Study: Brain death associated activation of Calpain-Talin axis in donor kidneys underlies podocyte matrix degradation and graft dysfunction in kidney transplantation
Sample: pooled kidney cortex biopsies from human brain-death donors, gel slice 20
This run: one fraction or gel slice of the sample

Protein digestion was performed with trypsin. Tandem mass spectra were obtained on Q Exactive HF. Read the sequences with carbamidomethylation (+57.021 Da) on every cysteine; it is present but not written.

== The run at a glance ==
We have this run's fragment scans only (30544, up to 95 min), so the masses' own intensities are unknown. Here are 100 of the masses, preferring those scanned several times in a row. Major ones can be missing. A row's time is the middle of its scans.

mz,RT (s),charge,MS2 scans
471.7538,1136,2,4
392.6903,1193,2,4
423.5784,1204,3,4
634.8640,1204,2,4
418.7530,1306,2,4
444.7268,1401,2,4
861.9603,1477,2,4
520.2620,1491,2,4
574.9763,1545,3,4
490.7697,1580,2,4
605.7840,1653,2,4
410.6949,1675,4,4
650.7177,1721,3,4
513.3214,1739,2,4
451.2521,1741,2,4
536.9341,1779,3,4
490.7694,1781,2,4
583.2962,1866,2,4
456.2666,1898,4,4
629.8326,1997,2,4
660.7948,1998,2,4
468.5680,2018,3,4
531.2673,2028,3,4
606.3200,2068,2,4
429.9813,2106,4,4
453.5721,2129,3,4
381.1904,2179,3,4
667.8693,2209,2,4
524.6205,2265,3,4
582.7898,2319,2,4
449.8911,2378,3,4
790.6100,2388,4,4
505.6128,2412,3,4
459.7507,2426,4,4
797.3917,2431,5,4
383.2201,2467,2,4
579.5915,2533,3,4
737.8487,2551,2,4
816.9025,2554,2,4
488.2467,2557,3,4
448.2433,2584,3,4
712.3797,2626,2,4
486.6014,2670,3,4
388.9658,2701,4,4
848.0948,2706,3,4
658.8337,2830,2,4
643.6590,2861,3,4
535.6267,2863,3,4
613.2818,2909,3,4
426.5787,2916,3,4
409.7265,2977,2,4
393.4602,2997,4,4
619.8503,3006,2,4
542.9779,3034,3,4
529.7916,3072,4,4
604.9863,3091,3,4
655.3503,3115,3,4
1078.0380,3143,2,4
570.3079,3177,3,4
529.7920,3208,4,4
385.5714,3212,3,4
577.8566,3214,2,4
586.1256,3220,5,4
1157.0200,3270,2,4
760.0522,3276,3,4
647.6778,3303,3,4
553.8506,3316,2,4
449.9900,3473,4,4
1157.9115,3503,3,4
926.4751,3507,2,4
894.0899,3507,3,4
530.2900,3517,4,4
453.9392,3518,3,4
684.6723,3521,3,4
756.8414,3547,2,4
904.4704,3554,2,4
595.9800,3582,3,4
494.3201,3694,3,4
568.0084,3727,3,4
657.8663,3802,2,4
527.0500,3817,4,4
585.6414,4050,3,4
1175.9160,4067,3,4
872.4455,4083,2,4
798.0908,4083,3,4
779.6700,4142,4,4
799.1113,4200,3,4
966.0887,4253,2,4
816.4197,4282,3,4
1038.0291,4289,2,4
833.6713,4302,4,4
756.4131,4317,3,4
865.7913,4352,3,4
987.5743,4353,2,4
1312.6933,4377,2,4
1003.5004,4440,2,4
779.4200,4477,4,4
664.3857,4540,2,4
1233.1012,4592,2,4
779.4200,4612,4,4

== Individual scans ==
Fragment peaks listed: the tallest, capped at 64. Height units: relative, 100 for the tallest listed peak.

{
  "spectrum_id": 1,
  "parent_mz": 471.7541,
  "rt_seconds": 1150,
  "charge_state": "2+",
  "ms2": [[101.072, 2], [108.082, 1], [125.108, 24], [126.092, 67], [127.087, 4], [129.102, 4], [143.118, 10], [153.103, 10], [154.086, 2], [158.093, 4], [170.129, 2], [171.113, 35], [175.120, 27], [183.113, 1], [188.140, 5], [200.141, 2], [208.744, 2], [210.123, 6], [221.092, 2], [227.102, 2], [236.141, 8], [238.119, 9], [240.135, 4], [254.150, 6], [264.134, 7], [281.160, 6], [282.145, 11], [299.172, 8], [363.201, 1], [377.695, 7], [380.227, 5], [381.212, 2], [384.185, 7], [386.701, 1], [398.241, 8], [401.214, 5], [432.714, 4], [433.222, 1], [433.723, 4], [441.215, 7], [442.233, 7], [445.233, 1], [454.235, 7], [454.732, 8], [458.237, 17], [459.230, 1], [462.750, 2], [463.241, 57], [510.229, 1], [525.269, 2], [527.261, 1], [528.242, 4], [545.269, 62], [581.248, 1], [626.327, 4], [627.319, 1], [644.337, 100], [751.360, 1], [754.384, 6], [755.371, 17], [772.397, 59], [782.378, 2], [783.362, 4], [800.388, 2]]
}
Annotated peaks:
y1	175.120
y3	401.214
y5	644.337
y7	772.397
y7²⁺	386.701
b2	171.113
b4	299.172
y1-NH3	158.093
y3-NH3	384.185
y5-H2O	626.327
y7-H2O	754.384
y7-NH3	755.371
y7-H2O²⁺	377.695
b2-H2O	153.103
b4-H2O	281.160
b6-NH3	525.269
b8-NH3	751.360
a2	143.118
precursor-H2O²⁺	462.750
precursor-NH3²⁺	463.241
internal EP	227.102
Possible identities:
1. GLAGDKEPR [0.85]

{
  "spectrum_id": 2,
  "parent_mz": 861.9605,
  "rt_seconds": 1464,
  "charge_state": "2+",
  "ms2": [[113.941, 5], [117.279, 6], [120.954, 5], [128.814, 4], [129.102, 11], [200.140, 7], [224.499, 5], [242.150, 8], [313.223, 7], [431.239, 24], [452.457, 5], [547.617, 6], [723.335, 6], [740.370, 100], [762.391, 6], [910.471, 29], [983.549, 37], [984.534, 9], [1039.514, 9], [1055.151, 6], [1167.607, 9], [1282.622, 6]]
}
Annotated peaks:
y3	431.239
y6	740.370
y8	910.471
y9	1039.514
y10	1167.607
y11	1282.622
y13²⁺	762.391
b2	200.140
b3	313.223
b9	983.549
y6-NH3	723.335
internal IQ	242.150
Possible identities:
1. AKIQDKEGIPPDQQR [0.99]

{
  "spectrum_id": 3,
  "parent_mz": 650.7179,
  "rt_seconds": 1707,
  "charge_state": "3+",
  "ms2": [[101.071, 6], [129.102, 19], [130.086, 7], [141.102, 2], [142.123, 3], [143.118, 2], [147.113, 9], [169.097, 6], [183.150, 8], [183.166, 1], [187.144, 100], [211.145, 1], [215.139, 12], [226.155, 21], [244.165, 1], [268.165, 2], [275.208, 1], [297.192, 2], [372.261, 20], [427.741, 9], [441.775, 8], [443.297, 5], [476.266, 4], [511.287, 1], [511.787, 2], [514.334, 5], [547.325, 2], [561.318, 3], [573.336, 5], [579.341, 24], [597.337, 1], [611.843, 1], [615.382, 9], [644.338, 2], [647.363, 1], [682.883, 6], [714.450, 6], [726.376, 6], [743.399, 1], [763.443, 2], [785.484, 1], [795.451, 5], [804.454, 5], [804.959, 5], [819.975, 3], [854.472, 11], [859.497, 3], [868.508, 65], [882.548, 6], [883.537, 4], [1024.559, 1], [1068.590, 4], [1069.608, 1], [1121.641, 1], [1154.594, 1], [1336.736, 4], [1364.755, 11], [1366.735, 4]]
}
Annotated peaks:
y1	147.113
y2	275.208
y3	372.261
y4	443.297
y5	514.334
y6	615.382
y7	714.450
y8	785.484
y9	882.548
y9²⁺	441.775
y14²⁺	763.443
y15²⁺	819.975
y16²⁺	868.508
y16³⁺	579.341
b2	215.139
y1-H2O	129.102
y1-NH3	130.086
y16-H2O²⁺	859.497
a2	187.144
internal PA-CO	141.102
internal PA	169.097
internal IP-CO	183.150
internal IP	211.145
internal KP	226.155
internal PAV	268.165
internal KPA	297.192
internal PAVTAA	511.287
internal PITRE	597.337
internal PITREE	726.376
Possible identities:
1. TIPITREEKPAVTAAPKK [0.99]

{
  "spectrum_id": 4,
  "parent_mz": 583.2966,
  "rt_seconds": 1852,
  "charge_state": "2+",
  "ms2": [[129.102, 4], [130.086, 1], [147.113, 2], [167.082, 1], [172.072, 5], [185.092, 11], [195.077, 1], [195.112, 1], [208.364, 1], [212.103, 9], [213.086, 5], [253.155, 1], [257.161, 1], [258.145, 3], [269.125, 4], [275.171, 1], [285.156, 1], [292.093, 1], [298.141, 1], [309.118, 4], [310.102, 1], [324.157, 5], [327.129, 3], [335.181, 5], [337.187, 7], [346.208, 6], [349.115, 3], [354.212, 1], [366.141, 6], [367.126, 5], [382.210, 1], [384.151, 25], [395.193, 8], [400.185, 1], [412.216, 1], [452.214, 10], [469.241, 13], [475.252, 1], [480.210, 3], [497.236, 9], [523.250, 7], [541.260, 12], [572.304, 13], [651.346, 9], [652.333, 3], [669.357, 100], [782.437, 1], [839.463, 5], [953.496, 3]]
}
Annotated peaks:
y1	147.113
y2	275.171
y3	346.208
y4	475.252
y5	572.304
y6	669.357
y6²⁺	335.181
y7	782.437
y8	839.463
y9	953.496
b2	213.086
b3	327.129
b4	384.151
b5	497.236
y1-H2O	129.102
y1-NH3	130.086
y2-H2O	257.161
y2-NH3	258.145
y6-H2O	651.346
y6-NH3	652.333
b2-H2O	195.077
b3-H2O	309.118
b3-NH3	310.102
b4-H2O	366.141
b4-NH3	367.126
b5-NH3	480.210
a2	185.092
a5	469.241
internal NG	172.072
internal PP	195.112
internal PN	212.103
internal PNG	269.125
internal NGL	285.156
internal PEA	298.141
internal PPE	324.157
internal PNGL	382.210
internal PPEA	395.193
internal PPEAQ	523.250
Possible identities:
1. DPNGLPPEAQK [0.99]

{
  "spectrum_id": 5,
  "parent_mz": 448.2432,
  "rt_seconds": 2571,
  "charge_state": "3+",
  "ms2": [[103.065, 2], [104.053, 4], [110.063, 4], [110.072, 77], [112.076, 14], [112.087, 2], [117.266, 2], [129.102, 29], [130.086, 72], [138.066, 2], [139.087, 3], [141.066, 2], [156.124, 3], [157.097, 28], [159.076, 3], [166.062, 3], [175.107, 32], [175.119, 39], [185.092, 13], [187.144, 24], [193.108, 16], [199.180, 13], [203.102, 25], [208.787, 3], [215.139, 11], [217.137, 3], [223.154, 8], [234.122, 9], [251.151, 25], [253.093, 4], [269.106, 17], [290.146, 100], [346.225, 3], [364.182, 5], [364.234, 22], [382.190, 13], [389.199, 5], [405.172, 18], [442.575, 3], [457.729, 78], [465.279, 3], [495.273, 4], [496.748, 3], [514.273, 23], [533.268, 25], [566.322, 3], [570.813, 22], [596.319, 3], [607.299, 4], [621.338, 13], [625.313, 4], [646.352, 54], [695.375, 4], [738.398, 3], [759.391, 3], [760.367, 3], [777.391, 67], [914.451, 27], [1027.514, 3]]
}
Annotated peaks:
y1	175.119
y2	290.146
y3	405.172
y4	533.268
y5	646.352
y6	777.391
y6²⁺	389.199
y7	914.451
y7²⁺	457.729
y8²⁺	514.273
y9²⁺	570.813
y10²⁺	621.338
b2	203.102
y6-NH3	760.367
b2-H2O	185.092
a2	175.107
internal TL-CO	187.144
internal TL	215.139
internal LH-CO	223.154
internal LH	251.151
internal HM	269.106
internal LLH	364.234
internal LHM	382.190
internal TLLH	465.279
internal LLHM	495.273
imm(M)	104.053
imm(H)	110.072
imm(R-NH3)	112.087
Possible identities:
1. TTLLHMLKDDR [0.99]

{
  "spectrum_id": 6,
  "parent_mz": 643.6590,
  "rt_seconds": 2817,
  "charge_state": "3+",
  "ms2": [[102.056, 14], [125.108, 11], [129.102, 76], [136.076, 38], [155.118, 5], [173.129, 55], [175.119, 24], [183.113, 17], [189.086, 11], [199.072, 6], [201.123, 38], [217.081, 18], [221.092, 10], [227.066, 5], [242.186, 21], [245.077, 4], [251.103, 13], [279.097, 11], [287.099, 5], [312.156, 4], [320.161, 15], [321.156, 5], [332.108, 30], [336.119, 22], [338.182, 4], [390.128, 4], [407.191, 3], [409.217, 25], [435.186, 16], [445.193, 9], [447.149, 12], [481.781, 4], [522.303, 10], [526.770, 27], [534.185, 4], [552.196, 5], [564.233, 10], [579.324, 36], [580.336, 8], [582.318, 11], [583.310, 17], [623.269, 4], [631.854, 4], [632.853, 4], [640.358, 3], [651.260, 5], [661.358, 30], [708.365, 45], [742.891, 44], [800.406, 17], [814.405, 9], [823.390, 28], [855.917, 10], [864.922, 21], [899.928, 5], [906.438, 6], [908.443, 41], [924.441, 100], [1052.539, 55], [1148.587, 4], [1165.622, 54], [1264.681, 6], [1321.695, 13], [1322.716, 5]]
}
Annotated peaks:
y1	175.119
y2	338.182
y3	409.217
y4	522.303
y5	579.324
y6	708.365
y7	823.390
y8	924.441
y9	1052.539
y9²⁺	526.770
y10	1165.622
y10²⁺	583.310
y11	1264.681
y11²⁺	632.853
y12	1321.695
y12²⁺	661.358
y13²⁺	742.891
y14²⁺	800.406
y15²⁺	864.922
y16²⁺	908.443
b2	201.123
b4	445.193
y2-NH3	321.156
y8-H2O	906.438
y10-NH3	1148.587
y15-H2O²⁺	855.917
y16-NH3²⁺	899.928
b2-H2O	183.113
b3-H2O	312.156
a2	173.129
internal SE-CO	189.086
internal SE-H2O	199.072
internal SE	217.081
internal YG	221.092
internal ED-H2O	227.066
internal LK	242.186
internal ED	245.077
internal DY-CO	251.103
internal DY	279.097
internal YGV	320.161
internal SED	332.108
internal DYG	336.119
internal DYGV	435.186
imm(E)	102.056
imm(Y)	136.076
Possible identities:
1. LSEDYGVLKTDEGIAYR [0.99]

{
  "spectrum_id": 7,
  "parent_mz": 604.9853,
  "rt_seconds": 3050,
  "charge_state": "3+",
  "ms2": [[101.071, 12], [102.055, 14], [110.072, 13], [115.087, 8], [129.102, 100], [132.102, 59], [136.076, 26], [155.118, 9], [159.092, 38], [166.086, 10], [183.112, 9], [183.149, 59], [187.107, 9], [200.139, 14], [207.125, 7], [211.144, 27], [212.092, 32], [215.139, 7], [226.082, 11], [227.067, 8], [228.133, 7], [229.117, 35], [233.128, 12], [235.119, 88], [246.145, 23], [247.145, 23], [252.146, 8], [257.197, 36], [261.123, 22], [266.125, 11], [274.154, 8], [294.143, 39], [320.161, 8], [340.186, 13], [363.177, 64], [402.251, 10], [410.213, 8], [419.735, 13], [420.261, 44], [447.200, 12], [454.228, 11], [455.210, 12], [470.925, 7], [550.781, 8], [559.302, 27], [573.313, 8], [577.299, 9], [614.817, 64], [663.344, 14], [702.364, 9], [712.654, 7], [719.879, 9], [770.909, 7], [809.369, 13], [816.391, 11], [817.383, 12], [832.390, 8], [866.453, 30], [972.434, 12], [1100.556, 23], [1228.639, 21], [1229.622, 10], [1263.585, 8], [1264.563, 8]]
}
Annotated peaks:
y1	132.102
y2	246.145
b2	257.197
b2²⁺	129.102
b3	420.261
b6	866.453
b9²⁺	614.817
b10²⁺	663.344
b11²⁺	719.879
y2-H2O	228.133
y2-NH3	229.117
b3-H2O	402.251
internal PI-CO	183.149
internal PH-CO	207.125
internal PI	211.144
internal YP-CO	233.128
internal PH	235.119
internal YP	261.123
internal HQ	266.125
internal PIE	340.186
internal PHQ	363.177
internal PYW	447.200
internal PIEN	454.228
internal PHQPI	573.313
internal PYWPHQ	809.369
imm(Q)	101.071
imm(E)	102.055
imm(H)	110.072
imm(Y)	136.076
imm(W)	159.092
Possible identities:
1. KKYPYWPHQPIENL [0.99]

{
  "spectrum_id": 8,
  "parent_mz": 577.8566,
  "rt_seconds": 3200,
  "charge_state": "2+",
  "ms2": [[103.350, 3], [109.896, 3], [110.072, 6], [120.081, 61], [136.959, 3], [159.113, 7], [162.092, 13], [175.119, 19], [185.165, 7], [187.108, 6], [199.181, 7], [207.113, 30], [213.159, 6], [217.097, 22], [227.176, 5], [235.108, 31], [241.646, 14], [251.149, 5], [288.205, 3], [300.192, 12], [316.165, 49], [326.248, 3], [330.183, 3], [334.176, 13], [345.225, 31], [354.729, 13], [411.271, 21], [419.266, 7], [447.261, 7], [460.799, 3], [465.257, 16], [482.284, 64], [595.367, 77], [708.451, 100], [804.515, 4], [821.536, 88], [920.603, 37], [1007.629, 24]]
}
Annotated peaks:
y1	175.119
y2	288.205
y3	345.225
y4	482.284
y5	595.367
y6	708.451
y6²⁺	354.729
y7	821.536
y7²⁺	411.271
y8	920.603
y9	1007.629
b2	235.108
b3	334.176
b4	447.261
y4-NH3	465.257
y7-NH3	804.515
b2-H2O	217.097
b3-H2O	316.165
a2	207.113
a4	419.266
internal SV-CO	159.113
internal VL-CO	185.165
internal SV	187.108
internal LL-CO	199.181
internal VL	213.159
internal LL	227.176
internal LH	251.149
internal SVL	300.192
imm(H)	110.072
imm(F)	120.081
Possible identities:
1. FSVLLLHGIR [0.99]

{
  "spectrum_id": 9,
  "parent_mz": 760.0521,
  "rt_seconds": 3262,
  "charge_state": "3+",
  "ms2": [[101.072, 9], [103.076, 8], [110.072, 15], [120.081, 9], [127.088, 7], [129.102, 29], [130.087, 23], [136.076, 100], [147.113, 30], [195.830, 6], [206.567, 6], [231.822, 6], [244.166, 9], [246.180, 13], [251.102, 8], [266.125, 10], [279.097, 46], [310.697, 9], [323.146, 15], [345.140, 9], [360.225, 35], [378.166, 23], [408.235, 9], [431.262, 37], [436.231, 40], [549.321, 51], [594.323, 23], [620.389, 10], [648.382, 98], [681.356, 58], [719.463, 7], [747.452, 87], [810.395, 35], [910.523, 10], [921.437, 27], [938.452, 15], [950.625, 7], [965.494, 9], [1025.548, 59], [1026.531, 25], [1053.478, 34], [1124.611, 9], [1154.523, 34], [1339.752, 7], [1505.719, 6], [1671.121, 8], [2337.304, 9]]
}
Annotated peaks:
y1	147.113
y2	246.180
y3	360.225
y4	431.262
y5	594.323
y6	681.356
y7	810.395
y8	938.452
y9	1053.478
y10	1154.523
b3	266.125
b4	323.146
b5	436.231
b6	549.321
b7	648.382
b8	747.452
b9	910.523
b10	1025.548
b11	1124.611
y1-H2O	129.102
y1-NH3	130.087
y8-NH3	921.437
a2	101.072
a5	408.235
a7	620.389
internal SY	251.102
internal YD	279.097
internal TDQ	345.140
internal VYD	378.166
imm(H)	110.072
imm(Y)	136.076
Possible identities:
1. GAHGIIVVYDVTDQESYANVK [0.99]

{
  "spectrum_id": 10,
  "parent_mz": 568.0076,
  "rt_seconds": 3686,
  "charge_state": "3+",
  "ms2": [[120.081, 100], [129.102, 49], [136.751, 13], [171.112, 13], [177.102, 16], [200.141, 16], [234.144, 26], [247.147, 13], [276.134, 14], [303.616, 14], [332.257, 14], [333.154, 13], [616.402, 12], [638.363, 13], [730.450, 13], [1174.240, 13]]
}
Annotated peaks:
y2	234.144
y6	616.402
y7	730.450
b2	171.112
y1-H2O	129.102
internal FQ	276.134
internal GFQ	333.154
imm(F)	120.081
Possible identities:
1. LGFQVWLKNGVILSK [0.90]

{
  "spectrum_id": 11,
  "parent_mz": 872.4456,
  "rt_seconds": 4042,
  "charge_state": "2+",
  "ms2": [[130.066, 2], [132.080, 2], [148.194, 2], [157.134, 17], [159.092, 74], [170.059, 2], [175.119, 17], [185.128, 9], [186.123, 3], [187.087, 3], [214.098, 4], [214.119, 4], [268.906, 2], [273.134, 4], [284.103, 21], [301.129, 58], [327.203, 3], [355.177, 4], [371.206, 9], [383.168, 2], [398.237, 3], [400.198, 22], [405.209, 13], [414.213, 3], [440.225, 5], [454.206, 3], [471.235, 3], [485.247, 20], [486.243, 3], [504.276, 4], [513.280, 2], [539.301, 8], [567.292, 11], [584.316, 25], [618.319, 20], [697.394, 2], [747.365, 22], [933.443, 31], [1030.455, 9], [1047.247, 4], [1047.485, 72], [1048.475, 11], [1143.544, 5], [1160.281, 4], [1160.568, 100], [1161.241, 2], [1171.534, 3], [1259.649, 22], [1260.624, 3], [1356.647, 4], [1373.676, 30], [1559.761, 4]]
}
Annotated peaks:
y1	175.119
y3	405.209
y4	504.276
y5	618.319
y6	747.365
y7	933.443
y8	1047.485
y9	1160.568
y10	1259.649
y11	1373.676
y12	1559.761
b2	185.128
b3	371.206
b4	485.247
b5	584.316
b6	697.394
y8-NH3	1030.455
y9-NH3	1143.544
y11-NH3	1356.647
b5-NH3	567.292
a2	157.134
internal NV-CO	186.123
internal NV	214.119
internal WN-CO	273.134
internal WN	301.129
internal NVI	327.203
internal WNV	400.198
internal IWN	414.213
internal IWNV	513.280
imm(W)	159.092
Possible identities:
1. AIWNVINWENVTER [0.99]

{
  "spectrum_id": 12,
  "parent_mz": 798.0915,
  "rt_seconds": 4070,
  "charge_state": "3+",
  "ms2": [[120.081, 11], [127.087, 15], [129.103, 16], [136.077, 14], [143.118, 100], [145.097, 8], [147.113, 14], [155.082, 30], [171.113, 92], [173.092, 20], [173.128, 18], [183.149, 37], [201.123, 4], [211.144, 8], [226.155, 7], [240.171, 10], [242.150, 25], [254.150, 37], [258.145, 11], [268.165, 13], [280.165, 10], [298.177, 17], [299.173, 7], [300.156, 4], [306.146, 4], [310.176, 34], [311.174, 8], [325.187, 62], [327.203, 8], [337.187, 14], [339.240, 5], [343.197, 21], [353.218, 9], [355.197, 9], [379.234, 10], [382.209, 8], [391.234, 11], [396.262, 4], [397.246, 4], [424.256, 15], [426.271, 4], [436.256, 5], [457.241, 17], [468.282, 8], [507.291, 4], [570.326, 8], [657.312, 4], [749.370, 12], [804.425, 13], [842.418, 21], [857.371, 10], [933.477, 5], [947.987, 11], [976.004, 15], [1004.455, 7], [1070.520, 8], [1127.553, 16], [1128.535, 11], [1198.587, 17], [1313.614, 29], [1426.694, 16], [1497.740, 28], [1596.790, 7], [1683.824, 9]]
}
Annotated peaks:
y1	147.113
y2	310.176
y3	457.241
y4	570.326
y6	804.425
y7	933.477
y8	1070.520
y9	1127.553
y10	1198.587
y11	1313.614
y11²⁺	657.312
y12	1426.694
y13	1497.740
y13²⁺	749.370
y14	1596.790
y15	1683.824
y15²⁺	842.418
y18²⁺	976.004
b2	171.113
b3	242.150
b4	343.197
y1-H2O	129.103
b4-H2O	325.187
b5-H2O	424.256
a2	143.118
internal GP-CO	127.087
internal AT-CO	145.097
internal GP	155.082
internal AT	173.092
internal TV-CO	173.128
internal PI-CO	183.149
internal TV	201.123
internal PI	211.144
internal VGP	254.150
internal TVG	258.145
internal GPI	268.165
internal PIS-H2O	280.165
internal PIS	298.177
internal AID	300.156
internal TVGP	355.197
internal PISV	397.246
internal PISVA	468.282
imm(F)	120.081
imm(Y)	136.077
Possible identities:
1. AVATVGPISVAIDAGHESFLFYK [0.99]

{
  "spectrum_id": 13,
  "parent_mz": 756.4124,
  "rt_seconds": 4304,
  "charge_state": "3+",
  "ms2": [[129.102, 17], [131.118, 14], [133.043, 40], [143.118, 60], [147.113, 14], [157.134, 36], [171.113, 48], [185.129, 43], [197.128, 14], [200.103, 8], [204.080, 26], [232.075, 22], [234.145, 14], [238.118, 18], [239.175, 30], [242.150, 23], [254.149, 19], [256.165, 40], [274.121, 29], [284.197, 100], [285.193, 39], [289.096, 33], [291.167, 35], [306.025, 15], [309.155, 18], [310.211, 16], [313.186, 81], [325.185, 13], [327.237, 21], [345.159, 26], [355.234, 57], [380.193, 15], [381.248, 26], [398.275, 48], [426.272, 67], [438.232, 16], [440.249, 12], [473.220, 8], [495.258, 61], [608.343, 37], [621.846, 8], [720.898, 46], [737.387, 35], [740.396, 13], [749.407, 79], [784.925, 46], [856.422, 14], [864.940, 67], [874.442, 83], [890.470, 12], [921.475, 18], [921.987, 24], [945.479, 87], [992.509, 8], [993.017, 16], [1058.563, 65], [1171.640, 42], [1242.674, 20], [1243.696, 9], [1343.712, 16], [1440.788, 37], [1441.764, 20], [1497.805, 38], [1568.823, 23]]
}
Annotated peaks:
y1	147.113
y2	234.145
y3	291.167
y4	438.232
y5	495.258
y6	608.343
y7	737.387
y8	874.442
y9	945.479
y10	1058.563
y11	1171.640
y12	1242.674
y12²⁺	621.846
y14	1440.788
y14²⁺	720.898
y15	1497.805
y15²⁺	749.407
y16	1568.823
y16²⁺	784.925
y17²⁺	864.940
y18²⁺	921.475
y20²⁺	992.509
b2	171.113
b3	284.197
b4	355.234
b5	426.272
y1-H2O	129.102
y8-H2O	856.422
y15-H2O²⁺	740.396
a2	143.118
a4	327.237
a5	398.275
internal IA-CO	157.134
internal IA	185.129
internal CA-CO	204.080
internal CA	232.075
internal IAA	256.165
internal IC	274.121
internal CAG	289.096
internal AIC	345.159
internal HEI	380.193
imm(C(cam))	133.043
y20²⁺ 13C	993.017
Possible identities:
1. GLIAAICAGPTALLAHEIGFGSK [0.99]

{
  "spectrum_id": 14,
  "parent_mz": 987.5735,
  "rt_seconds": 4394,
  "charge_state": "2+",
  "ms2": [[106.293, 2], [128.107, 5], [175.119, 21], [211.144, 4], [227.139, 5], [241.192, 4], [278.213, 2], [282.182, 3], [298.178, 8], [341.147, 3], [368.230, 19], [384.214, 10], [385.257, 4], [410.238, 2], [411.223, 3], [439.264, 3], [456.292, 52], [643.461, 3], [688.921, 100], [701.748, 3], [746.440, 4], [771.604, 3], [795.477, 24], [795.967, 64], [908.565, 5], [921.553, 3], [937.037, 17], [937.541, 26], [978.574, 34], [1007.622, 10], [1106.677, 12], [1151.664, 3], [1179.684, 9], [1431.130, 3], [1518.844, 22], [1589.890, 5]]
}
Annotated peaks:
y1	175.119
y3	385.257
y4	456.292
y7	795.477
y8	908.565
y9	1007.622
y10	1106.677
y12²⁺	688.921
y13²⁺	746.440
y14²⁺	795.967
b3	384.214
b10	1179.684
b13	1518.844
b14	1589.890
y3-NH3	368.230
y4-NH3	439.264
a1	128.107
a2	241.192
precursor-H2O²⁺	978.574
internal LP	211.144
internal API	282.182
internal PIEA	411.223
Possible identities:
1. [Acetyl]-LLDVDNRVVLPIEAPIR [0.85]

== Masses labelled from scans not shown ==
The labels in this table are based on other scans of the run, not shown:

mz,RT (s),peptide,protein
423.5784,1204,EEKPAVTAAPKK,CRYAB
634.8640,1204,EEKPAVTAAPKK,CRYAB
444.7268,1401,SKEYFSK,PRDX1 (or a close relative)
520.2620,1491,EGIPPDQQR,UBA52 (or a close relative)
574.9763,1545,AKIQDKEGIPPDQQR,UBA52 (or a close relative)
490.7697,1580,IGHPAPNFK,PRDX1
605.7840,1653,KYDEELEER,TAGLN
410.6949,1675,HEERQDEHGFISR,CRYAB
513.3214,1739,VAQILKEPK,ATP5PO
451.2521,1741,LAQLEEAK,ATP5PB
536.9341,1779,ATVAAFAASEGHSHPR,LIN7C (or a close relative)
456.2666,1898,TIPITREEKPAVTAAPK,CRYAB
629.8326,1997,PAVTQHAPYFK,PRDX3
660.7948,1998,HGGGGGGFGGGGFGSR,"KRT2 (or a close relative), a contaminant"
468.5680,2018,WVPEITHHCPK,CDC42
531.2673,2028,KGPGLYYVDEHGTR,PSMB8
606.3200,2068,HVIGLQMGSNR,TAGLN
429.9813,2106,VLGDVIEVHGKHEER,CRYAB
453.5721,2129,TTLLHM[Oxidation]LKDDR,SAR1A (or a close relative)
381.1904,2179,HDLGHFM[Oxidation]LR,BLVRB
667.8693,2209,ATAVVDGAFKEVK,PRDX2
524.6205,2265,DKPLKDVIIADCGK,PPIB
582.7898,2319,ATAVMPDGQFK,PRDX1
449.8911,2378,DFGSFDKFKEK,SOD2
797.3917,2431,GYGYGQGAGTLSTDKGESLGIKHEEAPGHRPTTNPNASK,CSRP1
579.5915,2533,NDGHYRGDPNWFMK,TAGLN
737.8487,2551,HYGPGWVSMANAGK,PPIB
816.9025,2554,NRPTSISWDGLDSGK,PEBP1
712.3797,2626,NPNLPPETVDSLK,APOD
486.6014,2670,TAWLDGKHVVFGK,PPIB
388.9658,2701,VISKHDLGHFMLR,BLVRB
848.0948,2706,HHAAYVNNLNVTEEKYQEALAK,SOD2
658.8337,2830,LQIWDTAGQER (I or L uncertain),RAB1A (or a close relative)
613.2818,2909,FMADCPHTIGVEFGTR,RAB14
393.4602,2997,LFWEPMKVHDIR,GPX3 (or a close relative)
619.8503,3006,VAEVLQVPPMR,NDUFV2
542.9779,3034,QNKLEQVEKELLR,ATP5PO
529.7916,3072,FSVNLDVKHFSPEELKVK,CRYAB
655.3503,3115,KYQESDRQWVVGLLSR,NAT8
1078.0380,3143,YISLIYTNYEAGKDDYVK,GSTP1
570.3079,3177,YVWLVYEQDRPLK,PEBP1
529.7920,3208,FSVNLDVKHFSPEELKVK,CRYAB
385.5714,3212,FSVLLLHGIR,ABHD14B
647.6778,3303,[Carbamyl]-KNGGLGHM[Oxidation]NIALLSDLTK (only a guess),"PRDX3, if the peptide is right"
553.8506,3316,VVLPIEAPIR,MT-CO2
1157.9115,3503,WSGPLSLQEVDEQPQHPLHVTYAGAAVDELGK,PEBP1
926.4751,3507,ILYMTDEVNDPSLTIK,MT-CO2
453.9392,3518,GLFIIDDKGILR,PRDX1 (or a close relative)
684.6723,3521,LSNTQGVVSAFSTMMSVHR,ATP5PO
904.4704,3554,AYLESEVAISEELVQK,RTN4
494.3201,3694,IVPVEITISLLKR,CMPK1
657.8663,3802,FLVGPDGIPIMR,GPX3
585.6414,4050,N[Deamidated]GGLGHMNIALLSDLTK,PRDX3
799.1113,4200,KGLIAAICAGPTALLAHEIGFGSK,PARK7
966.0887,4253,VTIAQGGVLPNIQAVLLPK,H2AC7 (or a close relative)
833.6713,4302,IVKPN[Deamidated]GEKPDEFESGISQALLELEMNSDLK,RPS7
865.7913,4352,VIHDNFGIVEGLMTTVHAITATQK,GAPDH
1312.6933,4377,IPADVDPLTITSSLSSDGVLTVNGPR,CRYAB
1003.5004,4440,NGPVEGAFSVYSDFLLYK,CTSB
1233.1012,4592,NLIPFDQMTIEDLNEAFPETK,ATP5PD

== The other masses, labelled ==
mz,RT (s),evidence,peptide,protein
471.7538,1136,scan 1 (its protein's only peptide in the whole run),GLAGDKEPR,MARCHF9 (rests on one peptide)
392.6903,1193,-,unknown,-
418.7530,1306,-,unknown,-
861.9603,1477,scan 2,AKIQDKEGIPPDQQR,UBA52 (or a close relative)
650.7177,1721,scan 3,TIPITREEKPAVTAAPKK,CRYAB
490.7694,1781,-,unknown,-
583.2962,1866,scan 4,DPNGLPPEAQK,RBP4
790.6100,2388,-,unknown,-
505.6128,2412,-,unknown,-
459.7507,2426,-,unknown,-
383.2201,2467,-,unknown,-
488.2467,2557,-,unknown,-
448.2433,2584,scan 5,TTLLHMLKDDR,SAR1A (or a close relative)
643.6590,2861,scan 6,LSEDYGVLKTDEGIAYR,PRDX2
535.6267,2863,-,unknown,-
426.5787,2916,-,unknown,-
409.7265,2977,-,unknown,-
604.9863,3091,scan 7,KKYPYWPHQPIENL,ATP5PD
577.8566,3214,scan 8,FSVLLLHGIR,ABHD14B
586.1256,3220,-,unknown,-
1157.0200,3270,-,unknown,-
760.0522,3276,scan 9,GAHGIIVVYDVTDQESYANVK,RAB1B
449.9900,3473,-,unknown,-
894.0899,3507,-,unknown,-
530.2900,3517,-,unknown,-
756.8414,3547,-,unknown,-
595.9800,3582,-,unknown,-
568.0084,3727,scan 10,LGFQVWLKNGVILSK,TAGLN
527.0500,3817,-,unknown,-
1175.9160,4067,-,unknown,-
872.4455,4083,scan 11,AIWNVINWENVTER,SOD2
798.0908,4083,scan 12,AVATVGPISVAIDAGHESFLFYK,CTSL
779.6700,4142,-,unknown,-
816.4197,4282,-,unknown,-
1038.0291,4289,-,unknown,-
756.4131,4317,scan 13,GLIAAICAGPTALLAHEIGFGSK,PARK7
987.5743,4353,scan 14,[Acetyl]-LLDVDNRVVLPIEAPIR,MT-CO2
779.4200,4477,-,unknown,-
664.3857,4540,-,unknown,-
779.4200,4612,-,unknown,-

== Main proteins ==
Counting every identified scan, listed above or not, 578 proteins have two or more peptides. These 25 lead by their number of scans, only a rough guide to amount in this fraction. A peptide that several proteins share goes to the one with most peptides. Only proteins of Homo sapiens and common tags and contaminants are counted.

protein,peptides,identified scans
"Alpha-crystallin B chain (CRYAB, P02511)",37,359
"Phosphatidylethanolamine-binding protein 1 (PEBP1, P30086)",26,277
"Peroxiredoxin-1 (PRDX1, Q06830)",29,163
"Superoxide dismutase [Mn], mitochondrial (SOD2, P04179)",21,163
"Thioredoxin-dependent peroxide reductase, mitochondrial (PRDX3, P30048)",19,145
"ATP synthase peripheral stalk subunit b, mitochondrial (ATP5PB, P24539)",27,107
"Transgelin (TAGLN, Q01995)",32,105
"Peroxiredoxin-2 (PRDX2, P32119)",23,103
"ATP synthase peripheral stalk subunit OSCP, mitochondrial (ATP5PO, P48047)",25,88
"Glutathione S-transferase P (GSTP1, P09211)",19,80
"Ras-related protein Rab-1A (RAB1A, P62820)",26,72
"Parkinson disease protein 7 (PARK7, Q99497)",23,67
"ATP synthase peripheral stalk subunit d, mitochondrial (ATP5PD, O75947)",22,65
"Retinol-binding protein 4 (RBP4, P02753)",20,65
"Peptidyl-prolyl cis-trans isomerase B (PPIB, P23284)",23,64
"Transgelin-2 (TAGLN2, P37802)",30,62
"Ubiquitin-ribosomal protein eL40 fusion protein (UBA52, P62987) (or a close relative)",11,55
"Cytochrome c oxidase subunit 2 (MT-CO2, P00403)",10,52
"Ras-related protein Rap-1b (RAP1B, P61224)",18,42
"Cell division control protein 42 homolog (CDC42, P60953)",14,41
"Isochorismatase domain-containing protein 2 (ISOC2, Q96AB3)",13,41
"NADH dehydrogenase [ubiquinone] 1 beta subcomplex subunit 10 (NDUFB10, O96000)",16,40
"Flavin reductase (NADPH) (BLVRB, P30043)",12,39
"Small ribosomal subunit protein eS7 (RPS7, P62081)",22,38
"NADH dehydrogenase [ubiquinone] flavoprotein 2, mitochondrial (NDUFV2, P19404)",19,38